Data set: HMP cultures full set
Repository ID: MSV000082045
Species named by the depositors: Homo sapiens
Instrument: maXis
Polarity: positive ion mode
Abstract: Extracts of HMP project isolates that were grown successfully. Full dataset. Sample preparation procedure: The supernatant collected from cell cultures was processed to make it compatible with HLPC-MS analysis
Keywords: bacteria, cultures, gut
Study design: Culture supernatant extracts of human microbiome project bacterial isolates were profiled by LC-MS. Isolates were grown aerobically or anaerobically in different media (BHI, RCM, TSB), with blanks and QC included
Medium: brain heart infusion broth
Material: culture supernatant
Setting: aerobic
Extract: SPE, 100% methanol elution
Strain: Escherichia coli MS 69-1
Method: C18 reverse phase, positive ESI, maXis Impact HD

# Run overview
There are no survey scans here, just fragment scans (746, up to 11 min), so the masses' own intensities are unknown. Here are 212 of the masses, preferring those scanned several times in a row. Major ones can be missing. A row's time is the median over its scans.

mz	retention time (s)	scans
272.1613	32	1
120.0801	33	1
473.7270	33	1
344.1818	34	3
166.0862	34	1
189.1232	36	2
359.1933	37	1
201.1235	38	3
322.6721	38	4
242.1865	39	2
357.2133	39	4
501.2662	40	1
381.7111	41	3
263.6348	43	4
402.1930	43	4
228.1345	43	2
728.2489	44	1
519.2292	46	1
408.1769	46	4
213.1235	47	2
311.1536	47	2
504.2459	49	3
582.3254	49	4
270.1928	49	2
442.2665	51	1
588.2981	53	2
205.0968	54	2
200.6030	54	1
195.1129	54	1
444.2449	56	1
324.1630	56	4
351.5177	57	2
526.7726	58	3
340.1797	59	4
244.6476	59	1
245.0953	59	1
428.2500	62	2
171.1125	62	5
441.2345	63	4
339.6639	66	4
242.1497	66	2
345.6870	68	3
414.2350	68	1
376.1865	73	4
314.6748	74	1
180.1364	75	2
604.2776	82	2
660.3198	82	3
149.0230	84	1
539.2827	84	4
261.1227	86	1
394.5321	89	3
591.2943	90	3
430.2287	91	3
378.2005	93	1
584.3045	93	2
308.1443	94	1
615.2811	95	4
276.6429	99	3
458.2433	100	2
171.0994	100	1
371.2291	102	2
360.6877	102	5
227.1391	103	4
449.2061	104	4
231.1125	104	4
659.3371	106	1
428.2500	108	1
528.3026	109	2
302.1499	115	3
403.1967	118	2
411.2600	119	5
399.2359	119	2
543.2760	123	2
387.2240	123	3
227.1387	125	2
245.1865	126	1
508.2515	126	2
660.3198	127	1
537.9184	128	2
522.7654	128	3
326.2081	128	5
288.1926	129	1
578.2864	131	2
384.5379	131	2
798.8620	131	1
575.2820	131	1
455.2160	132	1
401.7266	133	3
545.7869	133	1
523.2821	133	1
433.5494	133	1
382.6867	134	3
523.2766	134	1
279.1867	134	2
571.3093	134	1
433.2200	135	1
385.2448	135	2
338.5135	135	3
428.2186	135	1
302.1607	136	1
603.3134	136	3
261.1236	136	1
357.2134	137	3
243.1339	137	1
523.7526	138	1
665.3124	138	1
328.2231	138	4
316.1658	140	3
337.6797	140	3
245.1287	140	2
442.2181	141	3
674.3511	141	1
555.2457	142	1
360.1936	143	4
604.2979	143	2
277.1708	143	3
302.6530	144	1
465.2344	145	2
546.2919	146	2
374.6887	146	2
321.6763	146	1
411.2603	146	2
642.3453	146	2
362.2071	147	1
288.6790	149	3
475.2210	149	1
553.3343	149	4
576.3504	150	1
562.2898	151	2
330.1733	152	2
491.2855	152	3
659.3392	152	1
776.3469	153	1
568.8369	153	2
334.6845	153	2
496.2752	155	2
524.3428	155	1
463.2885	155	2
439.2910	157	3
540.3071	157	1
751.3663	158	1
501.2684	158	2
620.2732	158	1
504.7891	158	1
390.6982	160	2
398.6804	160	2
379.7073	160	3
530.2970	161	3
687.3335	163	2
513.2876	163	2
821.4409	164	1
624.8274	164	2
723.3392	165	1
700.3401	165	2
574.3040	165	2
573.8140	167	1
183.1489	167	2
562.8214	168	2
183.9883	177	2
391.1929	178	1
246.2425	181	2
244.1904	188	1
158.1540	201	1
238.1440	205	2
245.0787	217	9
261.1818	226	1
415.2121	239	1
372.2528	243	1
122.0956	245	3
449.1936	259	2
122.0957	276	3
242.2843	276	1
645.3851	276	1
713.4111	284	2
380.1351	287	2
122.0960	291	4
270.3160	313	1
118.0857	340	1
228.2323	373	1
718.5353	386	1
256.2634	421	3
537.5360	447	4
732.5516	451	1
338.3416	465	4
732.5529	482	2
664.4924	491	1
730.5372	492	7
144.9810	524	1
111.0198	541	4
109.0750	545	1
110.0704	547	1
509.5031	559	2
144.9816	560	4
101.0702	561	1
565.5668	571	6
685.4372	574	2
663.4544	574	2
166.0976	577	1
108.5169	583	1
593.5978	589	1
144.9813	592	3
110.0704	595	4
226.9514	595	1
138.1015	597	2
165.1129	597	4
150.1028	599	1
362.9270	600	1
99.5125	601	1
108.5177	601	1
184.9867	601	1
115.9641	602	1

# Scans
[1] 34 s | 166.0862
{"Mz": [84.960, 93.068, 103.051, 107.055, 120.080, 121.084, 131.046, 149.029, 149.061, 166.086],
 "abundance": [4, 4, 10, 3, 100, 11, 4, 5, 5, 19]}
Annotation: [M+H]+ of C9H11NO2; best candidate, uncertain: Phenylalanine, NC(Cc1ccccc1)C(=O)O. A better scan would help confirm this. Confidence 0.67.
Peaks:
m/z 120.080 C8H10N+ (loss of CH2O2)
m/z 166.086 C9H12NO2+ (precursor)
Ranked candidates for C9H11NO2 [M+H]+:
Phenylalanine, NC(Cc1ccccc1)C(=O)O (0.67)
not listed (0.33)

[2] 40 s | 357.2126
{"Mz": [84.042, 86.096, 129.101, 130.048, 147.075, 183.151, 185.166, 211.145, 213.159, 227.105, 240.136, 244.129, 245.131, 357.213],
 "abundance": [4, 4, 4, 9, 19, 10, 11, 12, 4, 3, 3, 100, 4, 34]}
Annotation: Tentatively Ile-Pro-Gln, CCC(C)C(N)C(=O)N1CCCC1C(=O)NC(CCC(N)=O)C(=O)O or a related isomer (C16H28N4O5, [M+H]+). Confidence 0.52.
Peaks:
m/z 147.075 C5H11N2O3+
m/z 211.145 C11H19N2O2+
m/z 213.159 C11H21N2O2+
m/z 244.129 C10H18N3O4+
m/z 357.213 C16H29N4O5+ (precursor)
Ranked candidates for C16H28N4O5 [M+H]+:
Ile-Pro-Gln, CCC(C)C(N)C(=O)N1CCCC1C(=O)NC(CCC(N)=O)C(=O)O (0.26)
Leu-Pro-Gln, CC(C)CC(N)C(=O)N1CCCC1C(=O)NC(CCC(N)=O)C(=O)O (0.15)
not listed (0.59)

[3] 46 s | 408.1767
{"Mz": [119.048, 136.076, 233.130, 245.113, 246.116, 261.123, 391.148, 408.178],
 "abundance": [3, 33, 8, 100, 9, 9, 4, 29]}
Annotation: [M+H]+ of C19H25N3O7; probably Tyr-Pro-Glu, NC(Cc1ccc(O)cc1)C(=O)N1CCCC1C(=O)NC(CCC(=O)O)C(=O)O or a near isomer. Confidence 0.76.
Peaks:
m/z 136.076 C8H10NO+
m/z 233.130 C18H17+
m/z 245.113 C10H17N2O5+
m/z 261.123 C14H17N2O3+
m/z 408.178 C19H26N3O7+ (precursor)

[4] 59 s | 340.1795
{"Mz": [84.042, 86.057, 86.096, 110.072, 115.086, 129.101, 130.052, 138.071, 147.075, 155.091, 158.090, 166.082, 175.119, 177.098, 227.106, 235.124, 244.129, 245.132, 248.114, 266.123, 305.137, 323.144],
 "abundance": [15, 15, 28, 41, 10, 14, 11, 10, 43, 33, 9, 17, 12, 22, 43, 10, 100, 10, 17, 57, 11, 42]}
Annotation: [M+H]+ of C18H21N5O2; probably Alogliptin, Cn1c(=O)cc(N2CCCC(N)C2)n(Cc2ccccc2C#N)c1=O or a near isomer. A better scan would help confirm this. Confidence 0.74.
Peaks:
m/z 86.096 C5H12N+
m/z 115.086 C5H11N2O+
m/z 129.101 C6H13N2O+
m/z 130.052 C8H6N2+•
m/z 175.119 C6H15N4O2+
m/z 227.106 C15H15O2+
m/z 235.124 C16H15N2+
m/z 244.129 C13H16N4O+•
m/z 248.114 C11H14N5O2+ (loss of C7H8)
m/z 305.137 C18H17N4O+ (loss of H2O + NH3)
Ranked candidates for C18H21N5O2 [M+H]+:
Alogliptin, Cn1c(=O)cc(N2CCCC(N)C2)n(Cc2ccccc2C#N)c1=O (0.40)
not listed (0.60)

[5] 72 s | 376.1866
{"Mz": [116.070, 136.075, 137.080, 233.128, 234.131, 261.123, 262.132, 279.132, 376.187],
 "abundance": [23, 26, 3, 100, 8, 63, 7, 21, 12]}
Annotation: [M+H]+ of C19H25N3O5; probably Pro-Tyr-Pro, O=C(NC(Cc1ccc(O)cc1)C(=O)N1CCCC1C(=O)O)C1CCCN1 or a near isomer. Confidence 0.74.
Peaks:
m/z 116.070 C5H10NO2+
m/z 136.075 C8H10NO+
m/z 233.128 C13H17N2O2+
m/z 261.123 C14H17N2O3+
m/z 262.132 C17H16N3+
m/z 279.132 C14H19N2O4+ (loss of C5H7NO)
m/z 376.187 C19H26N3O5+ (precursor)

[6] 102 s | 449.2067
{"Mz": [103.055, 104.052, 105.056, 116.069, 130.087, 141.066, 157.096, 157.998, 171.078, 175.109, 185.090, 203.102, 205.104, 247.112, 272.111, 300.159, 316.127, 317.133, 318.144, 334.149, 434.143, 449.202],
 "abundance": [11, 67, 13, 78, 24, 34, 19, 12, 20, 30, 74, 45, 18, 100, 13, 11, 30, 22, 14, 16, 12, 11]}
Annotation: [M+H]+ of C18H32N4O7S; probably CSCCC(NC(=O)C(NC(=O)C(N)C(C)O)C(C)O)C(=O)N1CCCC1C(=O)O or a near isomer. Confidence 0.74.
Peaks:
m/z 103.055 C8H7+
m/z 104.052 C4H10NS+
m/z 116.069 C5H10NO2+
m/z 130.087 C6H12NO2+
m/z 141.066 C6H9N2O2+
m/z 157.096 C7H13N2O2+
m/z 171.078 C10H9N3+•
m/z 175.109 C7H15N2O3+
m/z 185.090 C8H13N2O3+
m/z 203.102 C8H15N2O4+
m/z 205.104 C13H17S+
m/z 247.112 C10H19N2O3S+
m/z 300.159 C10H26N3O5S+
m/z 316.127 C16H18N3O4+
m/z 318.144 C16H20N3O4+
m/z 334.149 C12H22N4O7+•
m/z 449.202 C18H33N4O7S+ (precursor)

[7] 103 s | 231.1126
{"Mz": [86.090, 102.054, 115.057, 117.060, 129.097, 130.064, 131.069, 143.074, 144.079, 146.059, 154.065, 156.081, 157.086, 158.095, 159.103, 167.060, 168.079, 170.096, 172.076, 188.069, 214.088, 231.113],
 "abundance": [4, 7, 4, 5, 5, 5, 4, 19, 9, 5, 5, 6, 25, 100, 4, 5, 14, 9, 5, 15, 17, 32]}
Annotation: C13H14N2O2, [M+H]+: Tetrahydroharman-3-carboxylic acid or an isomer (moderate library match). CC1NC(C(=O)O)Cc2c1[nH]c1ccccc21.
Peaks:
m/z 102.054 C4H8NO2+
m/z 130.064 C9H8N+
m/z 146.059 C9H8NO+ (loss of C4H7NO)
m/z 154.065 C11H8N+ (loss of C2H7NO2)
m/z 156.081 C11H10N+ (loss of C2H5NO2)
m/z 158.095 C11H12N+ (loss of C2H3NO2)
m/z 168.079 C12H10N+ (loss of CH5NO2)
m/z 170.096 C12H12N+ (loss of CH3NO2)
m/z 172.076 C11H10NO+ (loss of C2H5NO)
m/z 188.069 C11H10NO2+ (loss of C2H5N)
m/z 231.113 C13H15N2O2+ (precursor)

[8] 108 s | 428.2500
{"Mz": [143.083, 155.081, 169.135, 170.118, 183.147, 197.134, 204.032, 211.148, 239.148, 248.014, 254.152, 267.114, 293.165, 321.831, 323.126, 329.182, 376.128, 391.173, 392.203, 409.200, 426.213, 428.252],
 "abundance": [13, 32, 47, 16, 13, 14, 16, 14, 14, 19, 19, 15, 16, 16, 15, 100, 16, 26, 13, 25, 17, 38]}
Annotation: [M+H]+ of C19H33N5O6; probably CC(C)C(N)C(=O)N1CCCC1C(=O)NCC(=O)NC(C(=O)NCC(=O)O)C(C)C or a near isomer.

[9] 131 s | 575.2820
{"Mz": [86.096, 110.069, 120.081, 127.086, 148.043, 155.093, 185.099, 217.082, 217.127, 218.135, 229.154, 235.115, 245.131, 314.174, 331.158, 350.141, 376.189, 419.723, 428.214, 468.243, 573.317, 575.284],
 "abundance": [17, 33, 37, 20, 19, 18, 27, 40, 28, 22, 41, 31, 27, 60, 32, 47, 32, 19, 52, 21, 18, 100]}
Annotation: Tentatively NC(=O)CCC(NC(=O)C1CCCN1C(=O)C1CCCN1C(=O)C(N)Cc1ccccc1)C(=O)NC(CO)C(=O)O or a related isomer (C27H38N6O8, [M+H]+). A better scan would help confirm this. Confidence 0.70.
Peaks:
m/z 86.096 C5H12N+
m/z 120.081 C8H10N+
m/z 127.086 C6H11N2O+
m/z 155.093 C6H11N4O+
m/z 229.154 C11H21N2O3+
m/z 245.131 C19H17+
m/z 314.174 C19H24NO3+
m/z 376.189 C24H26NO3+
m/z 468.243 C21H34N5O7+
m/z 575.284 C27H39N6O8+ (precursor)

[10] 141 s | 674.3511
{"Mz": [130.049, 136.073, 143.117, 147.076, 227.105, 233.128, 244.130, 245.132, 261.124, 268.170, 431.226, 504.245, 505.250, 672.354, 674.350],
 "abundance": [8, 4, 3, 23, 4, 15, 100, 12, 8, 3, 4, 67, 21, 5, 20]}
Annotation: Tentatively CC(N)C(=O)NC(C(=O)N1CCCC1C(=O)NC(Cc1ccc(O)cc1)C(=O)N1CCCC1C(=O)NC(CCC(N)=O)C(=O)O)C(C)C or a related isomer (C32H47N7O9, [M+H]+). Confidence 0.50.
Peaks:
m/z 130.049 C5H8NO3+
m/z 147.076 C5H11N2O3+
m/z 233.128 C13H17N2O2+
m/z 261.124 C14H17N2O3+
m/z 674.350 C32H48N7O9+ (precursor)

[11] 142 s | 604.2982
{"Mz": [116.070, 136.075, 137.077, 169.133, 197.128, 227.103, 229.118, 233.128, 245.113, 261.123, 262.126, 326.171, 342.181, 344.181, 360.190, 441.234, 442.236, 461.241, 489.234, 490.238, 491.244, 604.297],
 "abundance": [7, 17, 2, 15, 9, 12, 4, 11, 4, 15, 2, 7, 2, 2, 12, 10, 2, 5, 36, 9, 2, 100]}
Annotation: [M+H]+ of C29H41N5O9; probably beta-casochemotide-1, CC(C)C(NC(=O)C1CCCN1C(=O)C(N)Cc1ccc(O)cc1)C(=O)NC(CCC(=O)O)C(=O)N1CCCC1C(=O)O or a near isomer. Confidence 0.77.
Peaks:
m/z 116.070 C5H10NO2+
m/z 136.075 C8H10NO+
m/z 169.133 C9H17N2O+
m/z 197.128 C10H17N2O2+
m/z 227.103 C10H15N2O4+
m/z 229.118 C10H17N2O4+
m/z 233.128 C13H17N2O2+
m/z 245.113 C10H17N2O5+
m/z 261.123 C14H17N2O3+
m/z 326.171 C15H24N3O5+
m/z 342.181 C19H24N3O3+
m/z 344.181 C15H26N3O6+
m/z 360.190 C19H26N3O4+
m/z 489.234 C24H33N4O7+
m/z 604.297 C29H42N5O9+ (precursor)

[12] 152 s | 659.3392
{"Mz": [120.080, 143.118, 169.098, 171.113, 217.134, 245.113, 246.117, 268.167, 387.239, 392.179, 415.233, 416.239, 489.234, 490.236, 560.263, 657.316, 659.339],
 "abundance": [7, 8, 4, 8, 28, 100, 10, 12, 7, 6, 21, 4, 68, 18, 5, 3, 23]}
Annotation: [M+H]+ of C32H46N6O9; probably CC(NC(=O)C(N)C(C)C)C(=O)N1CCCC1C(=O)NC(Cc1ccccc1)C(=O)N1CCCC1C(=O)NC(CCC(=O)O)C(=O)O or a near isomer. Confidence 0.79.
Peaks:
m/z 120.080 C8H10N+
m/z 143.118 C7H15N2O+
m/z 171.113 C8H15N2O2+
m/z 217.134 C13H17N2O+
m/z 659.339 C32H47N6O9+ (precursor)

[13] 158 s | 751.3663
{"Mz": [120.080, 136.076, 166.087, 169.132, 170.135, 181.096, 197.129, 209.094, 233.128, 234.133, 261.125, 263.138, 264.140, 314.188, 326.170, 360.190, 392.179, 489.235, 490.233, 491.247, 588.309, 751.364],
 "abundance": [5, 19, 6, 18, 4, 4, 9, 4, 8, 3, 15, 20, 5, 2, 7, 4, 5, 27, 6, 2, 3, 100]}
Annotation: [M+H]+ of C38H50N6O10; probably CC(C)C(NC(=O)C1CCCN1C(=O)C(N)Cc1ccc(O)cc1)C(=O)NC(CCC(=O)O)C(=O)N1CCCC1C(=O)NC(Cc1ccccc1)C(=O)O or a near isomer. Confidence 0.77. Likely class: Carboxylic acids and derivatives.
Peaks:
m/z 120.080 C8H10N+
m/z 136.076 C8H10NO+
m/z 166.087 C9H12NO2+
m/z 169.132 C9H17N2O+
m/z 181.096 C9H13N2O2+
m/z 197.129 C10H17N2O2+
m/z 209.094 C15H13O+
m/z 233.128 C13H17N2O2+
m/z 263.138 C14H19N2O3+
m/z 314.188 C23H24N+
m/z 326.170 C15H24N3O5+
m/z 360.190 C19H26N3O4+
m/z 490.233 C28H32N3O5+
m/z 751.364 C38H51N6O10+ (precursor)

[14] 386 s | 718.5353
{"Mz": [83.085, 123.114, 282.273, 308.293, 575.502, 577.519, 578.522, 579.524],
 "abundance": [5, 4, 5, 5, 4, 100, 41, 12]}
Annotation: Level 3: PE 34:1 | C39H76NO8P | [M+H]+.
Peaks:
m/z 83.085 C6H11+
m/z 308.293 C20H38NO+
m/z 577.519 C37H69O4+

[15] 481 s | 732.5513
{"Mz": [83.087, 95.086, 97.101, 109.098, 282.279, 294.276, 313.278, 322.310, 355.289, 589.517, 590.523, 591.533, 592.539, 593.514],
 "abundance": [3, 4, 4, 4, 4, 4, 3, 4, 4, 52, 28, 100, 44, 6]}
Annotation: Level 3: PE 35:1 | C40H78NO8P | [M+H]+. Only the total of carbons and double bonds is known.
Peaks:
m/z 95.086 C7H11+
m/z 322.310 C21H40NO+
m/z 589.517 C38H69O4+
m/z 590.523 C34H73NO4P+
m/z 591.533 C38H71O4+
m/z 593.514 C37H69O5+

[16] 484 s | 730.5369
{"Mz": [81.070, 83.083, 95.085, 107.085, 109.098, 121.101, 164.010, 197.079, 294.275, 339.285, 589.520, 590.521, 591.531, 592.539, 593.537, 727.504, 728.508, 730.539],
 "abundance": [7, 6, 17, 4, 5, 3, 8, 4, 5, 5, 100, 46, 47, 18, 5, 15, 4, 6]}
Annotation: Lipid: PE 35:2 (C40H76NO8P, [M+H]+).
Peaks:
m/z 81.070 C6H9+
m/z 95.085 C7H11+
m/z 107.085 C8H11+
m/z 164.010 C4H7NO4P+
m/z 589.520 C38H69O4+
m/z 591.531 C38H71O4+
m/z 730.539 C40H77NO8P+ (precursor)

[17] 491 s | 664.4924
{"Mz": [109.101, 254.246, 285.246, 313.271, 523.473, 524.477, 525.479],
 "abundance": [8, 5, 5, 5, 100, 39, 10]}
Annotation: [M+H]+ of PE 30:0, C35H70NO8P (rule-based lipid annotation).
Peaks:
m/z 109.101 C8H13+
m/z 254.246 C16H32NO+
m/z 313.271 C19H37O3+
m/z 523.473 C33H63O4+

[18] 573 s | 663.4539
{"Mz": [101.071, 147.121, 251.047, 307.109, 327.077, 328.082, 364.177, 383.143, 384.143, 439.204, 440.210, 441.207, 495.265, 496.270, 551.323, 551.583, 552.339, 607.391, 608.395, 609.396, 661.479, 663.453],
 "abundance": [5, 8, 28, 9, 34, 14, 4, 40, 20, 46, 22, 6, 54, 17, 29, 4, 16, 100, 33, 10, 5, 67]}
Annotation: Formula C42H63O4P, ion [M+H]+. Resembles Tris(2,4-di-tert-butylphenyl)phosphate (C(C)(C)(C)c1ccc(OP(=O)(Oc2ccc(C(C)(C)C)cc2C(C)(C)C)Oc2ccc(C(C)(C)C)cc2C(C)(C)C)c(C(C)(C)C)c1) but not peak for peak; possibly an isomer.
Peaks:
m/z 439.204 C26H32O4P+
m/z 495.265 C30H40O4P+
m/z 607.391 C38H56O4P+ (loss of C4H8)
m/z 663.453 C42H64O4P+ (precursor)

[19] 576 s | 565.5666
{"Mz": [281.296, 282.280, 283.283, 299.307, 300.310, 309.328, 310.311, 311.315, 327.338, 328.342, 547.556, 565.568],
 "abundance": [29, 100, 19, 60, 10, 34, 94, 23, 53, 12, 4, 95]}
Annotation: [M+H]+ of C36H72N2O2; probably N-[2-(hexadecanoylamino)ethyl]octadecanamide, CCCCCCCCCCCCCCCCCC(=O)NCCNC(=O)CCCCCCCCCCCCCCC or a near isomer. Confidence 0.73. Likely class: Fatty Acyls.
Peaks:
m/z 281.296 C18H37N2+
m/z 282.280 C18H36NO+
m/z 299.307 C18H39N2O+
m/z 310.311 C20H40NO+
m/z 327.338 C20H43N2O+
m/z 565.568 C36H73N2O2+ (precursor)

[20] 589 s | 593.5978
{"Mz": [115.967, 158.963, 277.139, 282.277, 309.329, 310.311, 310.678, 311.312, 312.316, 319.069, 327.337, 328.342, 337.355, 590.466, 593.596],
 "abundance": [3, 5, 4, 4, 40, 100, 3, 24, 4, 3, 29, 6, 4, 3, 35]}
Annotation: Tentatively CCCCCCCCCCCCCCCCCC(=O)NCCNC(=O)CCCCCCCCCCCCCCCCC or a related isomer (C38H76N2O2, [M+H]+). A better scan would help confirm this. Confidence 0.61.
Peaks:
m/z 282.277 C18H36NO+
m/z 310.311 C20H40NO+
m/z 327.337 C20H43N2O+
m/z 337.355 C22H45N2+
m/z 593.596 C38H77N2O2+ (precursor)

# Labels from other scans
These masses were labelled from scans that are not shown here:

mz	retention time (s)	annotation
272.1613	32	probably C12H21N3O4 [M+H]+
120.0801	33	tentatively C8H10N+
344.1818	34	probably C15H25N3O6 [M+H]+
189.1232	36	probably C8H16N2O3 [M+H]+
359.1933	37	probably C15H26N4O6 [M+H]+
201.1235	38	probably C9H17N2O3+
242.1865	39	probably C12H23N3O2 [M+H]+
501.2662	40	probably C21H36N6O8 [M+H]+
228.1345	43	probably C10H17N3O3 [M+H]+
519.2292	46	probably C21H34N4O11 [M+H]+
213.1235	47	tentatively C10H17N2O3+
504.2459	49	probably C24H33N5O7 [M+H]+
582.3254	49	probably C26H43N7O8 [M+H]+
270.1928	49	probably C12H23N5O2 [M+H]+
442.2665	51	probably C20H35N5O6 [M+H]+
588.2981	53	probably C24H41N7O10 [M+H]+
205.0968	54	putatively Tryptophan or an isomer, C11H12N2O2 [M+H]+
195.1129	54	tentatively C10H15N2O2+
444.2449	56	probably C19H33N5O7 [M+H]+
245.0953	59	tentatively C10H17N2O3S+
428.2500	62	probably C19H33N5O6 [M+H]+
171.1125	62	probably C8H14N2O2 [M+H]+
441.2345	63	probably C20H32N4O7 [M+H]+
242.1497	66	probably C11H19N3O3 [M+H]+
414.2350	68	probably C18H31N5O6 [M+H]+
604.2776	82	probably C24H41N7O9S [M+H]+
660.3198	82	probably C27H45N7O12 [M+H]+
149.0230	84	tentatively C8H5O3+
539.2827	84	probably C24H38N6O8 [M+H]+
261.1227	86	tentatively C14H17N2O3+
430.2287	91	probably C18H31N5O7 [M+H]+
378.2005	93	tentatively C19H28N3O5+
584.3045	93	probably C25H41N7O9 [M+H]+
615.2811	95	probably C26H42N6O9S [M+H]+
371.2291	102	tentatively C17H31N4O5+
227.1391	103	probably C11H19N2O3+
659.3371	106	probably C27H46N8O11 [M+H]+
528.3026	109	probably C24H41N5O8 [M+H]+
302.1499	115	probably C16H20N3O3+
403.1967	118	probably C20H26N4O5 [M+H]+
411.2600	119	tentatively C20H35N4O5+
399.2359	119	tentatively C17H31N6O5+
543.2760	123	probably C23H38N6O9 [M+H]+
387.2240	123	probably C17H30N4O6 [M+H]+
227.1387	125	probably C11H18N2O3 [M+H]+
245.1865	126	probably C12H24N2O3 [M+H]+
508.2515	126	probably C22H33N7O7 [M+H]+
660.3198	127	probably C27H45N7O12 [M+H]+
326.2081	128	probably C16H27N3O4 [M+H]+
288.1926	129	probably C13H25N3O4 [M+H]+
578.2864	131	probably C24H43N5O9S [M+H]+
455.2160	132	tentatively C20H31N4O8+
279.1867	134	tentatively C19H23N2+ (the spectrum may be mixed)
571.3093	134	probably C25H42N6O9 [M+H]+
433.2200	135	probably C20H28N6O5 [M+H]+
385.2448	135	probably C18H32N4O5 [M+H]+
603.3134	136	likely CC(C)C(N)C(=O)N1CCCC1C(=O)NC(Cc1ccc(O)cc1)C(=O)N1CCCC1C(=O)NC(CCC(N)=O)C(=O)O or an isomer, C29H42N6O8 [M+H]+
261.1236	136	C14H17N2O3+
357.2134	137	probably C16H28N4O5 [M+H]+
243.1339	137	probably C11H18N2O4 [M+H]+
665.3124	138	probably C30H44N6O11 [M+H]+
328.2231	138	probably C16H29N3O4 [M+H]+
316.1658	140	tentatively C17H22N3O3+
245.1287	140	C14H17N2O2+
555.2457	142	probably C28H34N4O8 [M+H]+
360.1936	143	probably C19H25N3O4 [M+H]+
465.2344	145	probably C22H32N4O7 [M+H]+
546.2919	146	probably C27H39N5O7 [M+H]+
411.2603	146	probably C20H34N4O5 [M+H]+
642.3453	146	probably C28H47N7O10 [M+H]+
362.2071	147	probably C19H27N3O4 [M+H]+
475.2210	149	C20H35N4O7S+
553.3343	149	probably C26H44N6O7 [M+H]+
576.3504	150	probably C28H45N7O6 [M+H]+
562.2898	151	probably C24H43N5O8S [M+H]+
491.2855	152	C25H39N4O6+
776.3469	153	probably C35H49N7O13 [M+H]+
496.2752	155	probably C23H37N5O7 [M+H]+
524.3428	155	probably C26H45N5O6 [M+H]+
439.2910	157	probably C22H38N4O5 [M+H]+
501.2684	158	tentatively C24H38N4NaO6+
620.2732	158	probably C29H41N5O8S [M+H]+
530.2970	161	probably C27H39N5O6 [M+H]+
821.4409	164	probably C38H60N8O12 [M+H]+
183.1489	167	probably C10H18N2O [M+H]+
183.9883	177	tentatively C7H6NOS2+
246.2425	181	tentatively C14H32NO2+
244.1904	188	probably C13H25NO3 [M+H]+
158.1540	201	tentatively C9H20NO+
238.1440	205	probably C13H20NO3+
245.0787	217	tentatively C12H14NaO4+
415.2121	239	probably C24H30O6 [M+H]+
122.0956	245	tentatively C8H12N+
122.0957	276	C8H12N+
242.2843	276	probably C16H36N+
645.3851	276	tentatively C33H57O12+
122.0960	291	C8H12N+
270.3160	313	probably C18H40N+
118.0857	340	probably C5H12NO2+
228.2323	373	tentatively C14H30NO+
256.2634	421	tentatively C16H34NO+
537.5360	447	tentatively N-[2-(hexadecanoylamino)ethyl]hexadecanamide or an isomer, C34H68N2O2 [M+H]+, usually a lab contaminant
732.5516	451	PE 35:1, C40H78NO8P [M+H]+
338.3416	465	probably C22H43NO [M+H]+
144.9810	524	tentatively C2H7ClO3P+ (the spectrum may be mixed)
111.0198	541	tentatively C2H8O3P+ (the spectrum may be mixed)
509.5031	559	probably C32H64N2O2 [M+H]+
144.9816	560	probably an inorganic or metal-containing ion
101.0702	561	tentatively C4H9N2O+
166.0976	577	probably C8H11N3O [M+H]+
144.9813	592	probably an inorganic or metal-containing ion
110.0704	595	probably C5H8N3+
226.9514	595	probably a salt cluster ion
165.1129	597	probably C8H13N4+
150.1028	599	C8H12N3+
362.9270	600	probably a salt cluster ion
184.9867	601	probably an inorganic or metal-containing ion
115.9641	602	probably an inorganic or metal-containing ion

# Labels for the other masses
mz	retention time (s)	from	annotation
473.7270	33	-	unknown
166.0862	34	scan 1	tentatively Phenylalanine, C9H11NO2 [M+H]+
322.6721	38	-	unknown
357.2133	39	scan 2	tentatively Ile-Pro-Gln or an isomer, C16H28N4O5 [M+H]+
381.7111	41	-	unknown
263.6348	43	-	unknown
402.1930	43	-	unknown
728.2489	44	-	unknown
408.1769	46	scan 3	likely Tyr-Pro-Glu or an isomer, C19H25N3O7 [M+H]+
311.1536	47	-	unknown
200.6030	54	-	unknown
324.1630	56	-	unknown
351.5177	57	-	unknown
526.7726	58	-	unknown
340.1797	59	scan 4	likely Alogliptin or an isomer, C18H21N5O2 [M+H]+
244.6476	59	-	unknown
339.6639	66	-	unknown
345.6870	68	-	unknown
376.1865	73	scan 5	likely Pro-Tyr-Pro or an isomer, C19H25N3O5 [M+H]+
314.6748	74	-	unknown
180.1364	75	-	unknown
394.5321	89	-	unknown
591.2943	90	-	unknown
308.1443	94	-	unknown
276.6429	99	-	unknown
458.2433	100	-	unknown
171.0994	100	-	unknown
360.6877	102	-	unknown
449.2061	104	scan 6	likely CSCCC(NC(=O)C(NC(=O)C(N)C(C)O)C(C)O)C(=O)N1CCCC1C(=O)O or an isomer, C18H32N4O7S [M+H]+
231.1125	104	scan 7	tentatively Tetrahydroharman-3-carboxylic acid or an isomer, C13H14N2O2 [M+H]+
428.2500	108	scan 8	likely CC(C)C(N)C(=O)N1CCCC1C(=O)NCC(=O)NC(C(=O)NCC(=O)O)C(C)C or an isomer, C19H33N5O6 [M+H]+
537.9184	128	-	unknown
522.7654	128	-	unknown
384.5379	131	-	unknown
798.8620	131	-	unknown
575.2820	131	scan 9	tentatively NC(=O)CCC(NC(=O)C1CCCN1C(=O)C1CCCN1C(=O)C(N)Cc1ccccc1)C(=O)NC(CO)C(=O)O or an isomer, C27H38N6O8 [M+H]+
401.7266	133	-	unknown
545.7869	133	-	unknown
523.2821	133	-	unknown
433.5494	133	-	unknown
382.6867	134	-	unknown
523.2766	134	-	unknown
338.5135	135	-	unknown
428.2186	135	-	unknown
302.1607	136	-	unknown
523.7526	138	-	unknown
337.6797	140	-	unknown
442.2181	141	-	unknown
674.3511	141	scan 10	tentatively CC(N)C(=O)NC(C(=O)N1CCCC1C(=O)NC(Cc1ccc(O)cc1)C(=O)N1CCCC1C(=O)NC(CCC(N)=O)C(=O)O)C(C)C or an isomer, C32H47N7O9 [M+H]+
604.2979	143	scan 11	likely beta-casochemotide-1 or an isomer, C29H41N5O9 [M+H]+
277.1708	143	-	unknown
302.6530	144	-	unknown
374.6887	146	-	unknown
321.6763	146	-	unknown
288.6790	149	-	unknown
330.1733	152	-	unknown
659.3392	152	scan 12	likely CC(NC(=O)C(N)C(C)C)C(=O)N1CCCC1C(=O)NC(Cc1ccccc1)C(=O)N1CCCC1C(=O)NC(CCC(=O)O)C(=O)O or an isomer, C32H46N6O9 [M+H]+
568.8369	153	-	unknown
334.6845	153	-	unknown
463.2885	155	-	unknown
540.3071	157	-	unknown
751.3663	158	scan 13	likely CC(C)C(NC(=O)C1CCCN1C(=O)C(N)Cc1ccc(O)cc1)C(=O)NC(CCC(=O)O)C(=O)N1CCCC1C(=O)NC(Cc1ccccc1)C(=O)O or an isomer, C38H50N6O10 [M+H]+
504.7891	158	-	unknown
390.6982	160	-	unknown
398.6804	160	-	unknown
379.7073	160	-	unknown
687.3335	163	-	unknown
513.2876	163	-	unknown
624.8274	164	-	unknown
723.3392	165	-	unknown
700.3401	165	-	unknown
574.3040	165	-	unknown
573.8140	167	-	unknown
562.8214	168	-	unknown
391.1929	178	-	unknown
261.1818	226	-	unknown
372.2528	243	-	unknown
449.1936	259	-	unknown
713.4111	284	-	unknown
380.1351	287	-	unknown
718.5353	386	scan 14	PE 34:1, C39H76NO8P [M+H]+
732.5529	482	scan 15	PE 35:1, C40H78NO8P [M+H]+
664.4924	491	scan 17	PE 30:0, C35H70NO8P [M+H]+
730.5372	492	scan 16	PE 35:2, C40H76NO8P [M+H]+
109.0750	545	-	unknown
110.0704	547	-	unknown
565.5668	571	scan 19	likely N-[2-(hexadecanoylamino)ethyl]octadecanamide or an isomer, C36H72N2O2 [M+H]+, usually a lab contaminant
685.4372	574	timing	probably [M+Na]+ of the molecule that gives 663.4544 (tentatively Tris(2,4-di-tert-butylphenyl)phosphate or an isomer), usually a lab contaminant
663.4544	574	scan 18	tentatively Tris(2,4-di-tert-butylphenyl)phosphate or an isomer, C42H63O4P [M+H]+, usually a lab contaminant
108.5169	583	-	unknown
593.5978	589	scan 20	tentatively CCCCCCCCCCCCCCCCCC(=O)NCCNC(=O)CCCCCCCCCCCCCCCCC or an isomer, C38H76N2O2 [M+H]+, usually a lab contaminant
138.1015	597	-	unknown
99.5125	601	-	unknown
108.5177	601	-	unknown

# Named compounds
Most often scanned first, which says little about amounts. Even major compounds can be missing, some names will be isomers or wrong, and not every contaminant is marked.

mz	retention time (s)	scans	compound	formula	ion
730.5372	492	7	PE 35:2	C40H76NO8P	[M+H]+
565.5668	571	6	likely N-[2-(hexadecanoylamino)ethyl]octadecanamide or an isomer, usually a lab contaminant	C36H72N2O2	[M+H]+
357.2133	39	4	tentatively Ile-Pro-Gln or an isomer	C16H28N4O5	[M+H]+
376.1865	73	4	likely Pro-Tyr-Pro or an isomer	C19H25N3O5	[M+H]+
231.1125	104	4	tentatively Tetrahydroharman-3-carboxylic acid or an isomer	C13H14N2O2	[M+H]+
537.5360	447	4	tentatively N-[2-(hexadecanoylamino)ethyl]hexadecanamide or an isomer, usually a lab contaminant	C34H68N2O2	[M+H]+
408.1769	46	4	likely Tyr-Pro-Glu or an isomer	C19H25N3O7	[M+H]+
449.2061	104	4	likely CSCCC(NC(=O)C(NC(=O)C(N)C(C)O)C(C)O)C(=O)N1CCCC1C(=O)O or an isomer	C18H32N4O7S	[M+H]+
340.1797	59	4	likely Alogliptin or an isomer	C18H21N5O2	[M+H]+
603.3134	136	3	likely CC(C)C(N)C(=O)N1CCCC1C(=O)NC(Cc1ccc(O)cc1)C(=O)N1CCCC1C(=O)NC(CCC(N)=O)C(=O)O or an isomer	C29H42N6O8	[M+H]+
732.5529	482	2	PE 35:1	C40H78NO8P	[M+H]+
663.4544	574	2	tentatively Tris(2,4-di-tert-butylphenyl)phosphate or an isomer, usually a lab contaminant	C42H63O4P	[M+H]+
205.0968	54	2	putatively Tryptophan or an isomer	C11H12N2O2	[M+H]+
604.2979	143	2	likely beta-casochemotide-1 or an isomer	C29H41N5O9	[M+H]+
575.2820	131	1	tentatively NC(=O)CCC(NC(=O)C1CCCN1C(=O)C1CCCN1C(=O)C(N)Cc1ccccc1)C(=O)NC(CO)C(=O)O or an isomer	C27H38N6O8	[M+H]+
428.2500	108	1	likely CC(C)C(N)C(=O)N1CCCC1C(=O)NCC(=O)NC(C(=O)NCC(=O)O)C(C)C or an isomer	C19H33N5O6	[M+H]+
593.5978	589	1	tentatively CCCCCCCCCCCCCCCCCC(=O)NCCNC(=O)CCCCCCCCCCCCCCCCC or an isomer, usually a lab contaminant	C38H76N2O2	[M+H]+
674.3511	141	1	tentatively CC(N)C(=O)NC(C(=O)N1CCCC1C(=O)NC(Cc1ccc(O)cc1)C(=O)N1CCCC1C(=O)NC(CCC(N)=O)C(=O)O)C(C)C or an isomer	C32H47N7O9	[M+H]+
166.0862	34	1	tentatively Phenylalanine	C9H11NO2	[M+H]+
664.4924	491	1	PE 30:0	C35H70NO8P	[M+H]+
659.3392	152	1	likely CC(NC(=O)C(N)C(C)C)C(=O)N1CCCC1C(=O)NC(Cc1ccccc1)C(=O)N1CCCC1C(=O)NC(CCC(=O)O)C(=O)O or an isomer	C32H46N6O9	[M+H]+
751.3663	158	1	likely CC(C)C(NC(=O)C1CCCN1C(=O)C(N)Cc1ccc(O)cc1)C(=O)NC(CCC(=O)O)C(=O)N1CCCC1C(=O)NC(Cc1ccccc1)C(=O)O or an isomer	C38H50N6O10	[M+H]+
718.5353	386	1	PE 34:1	C39H76NO8P	[M+H]+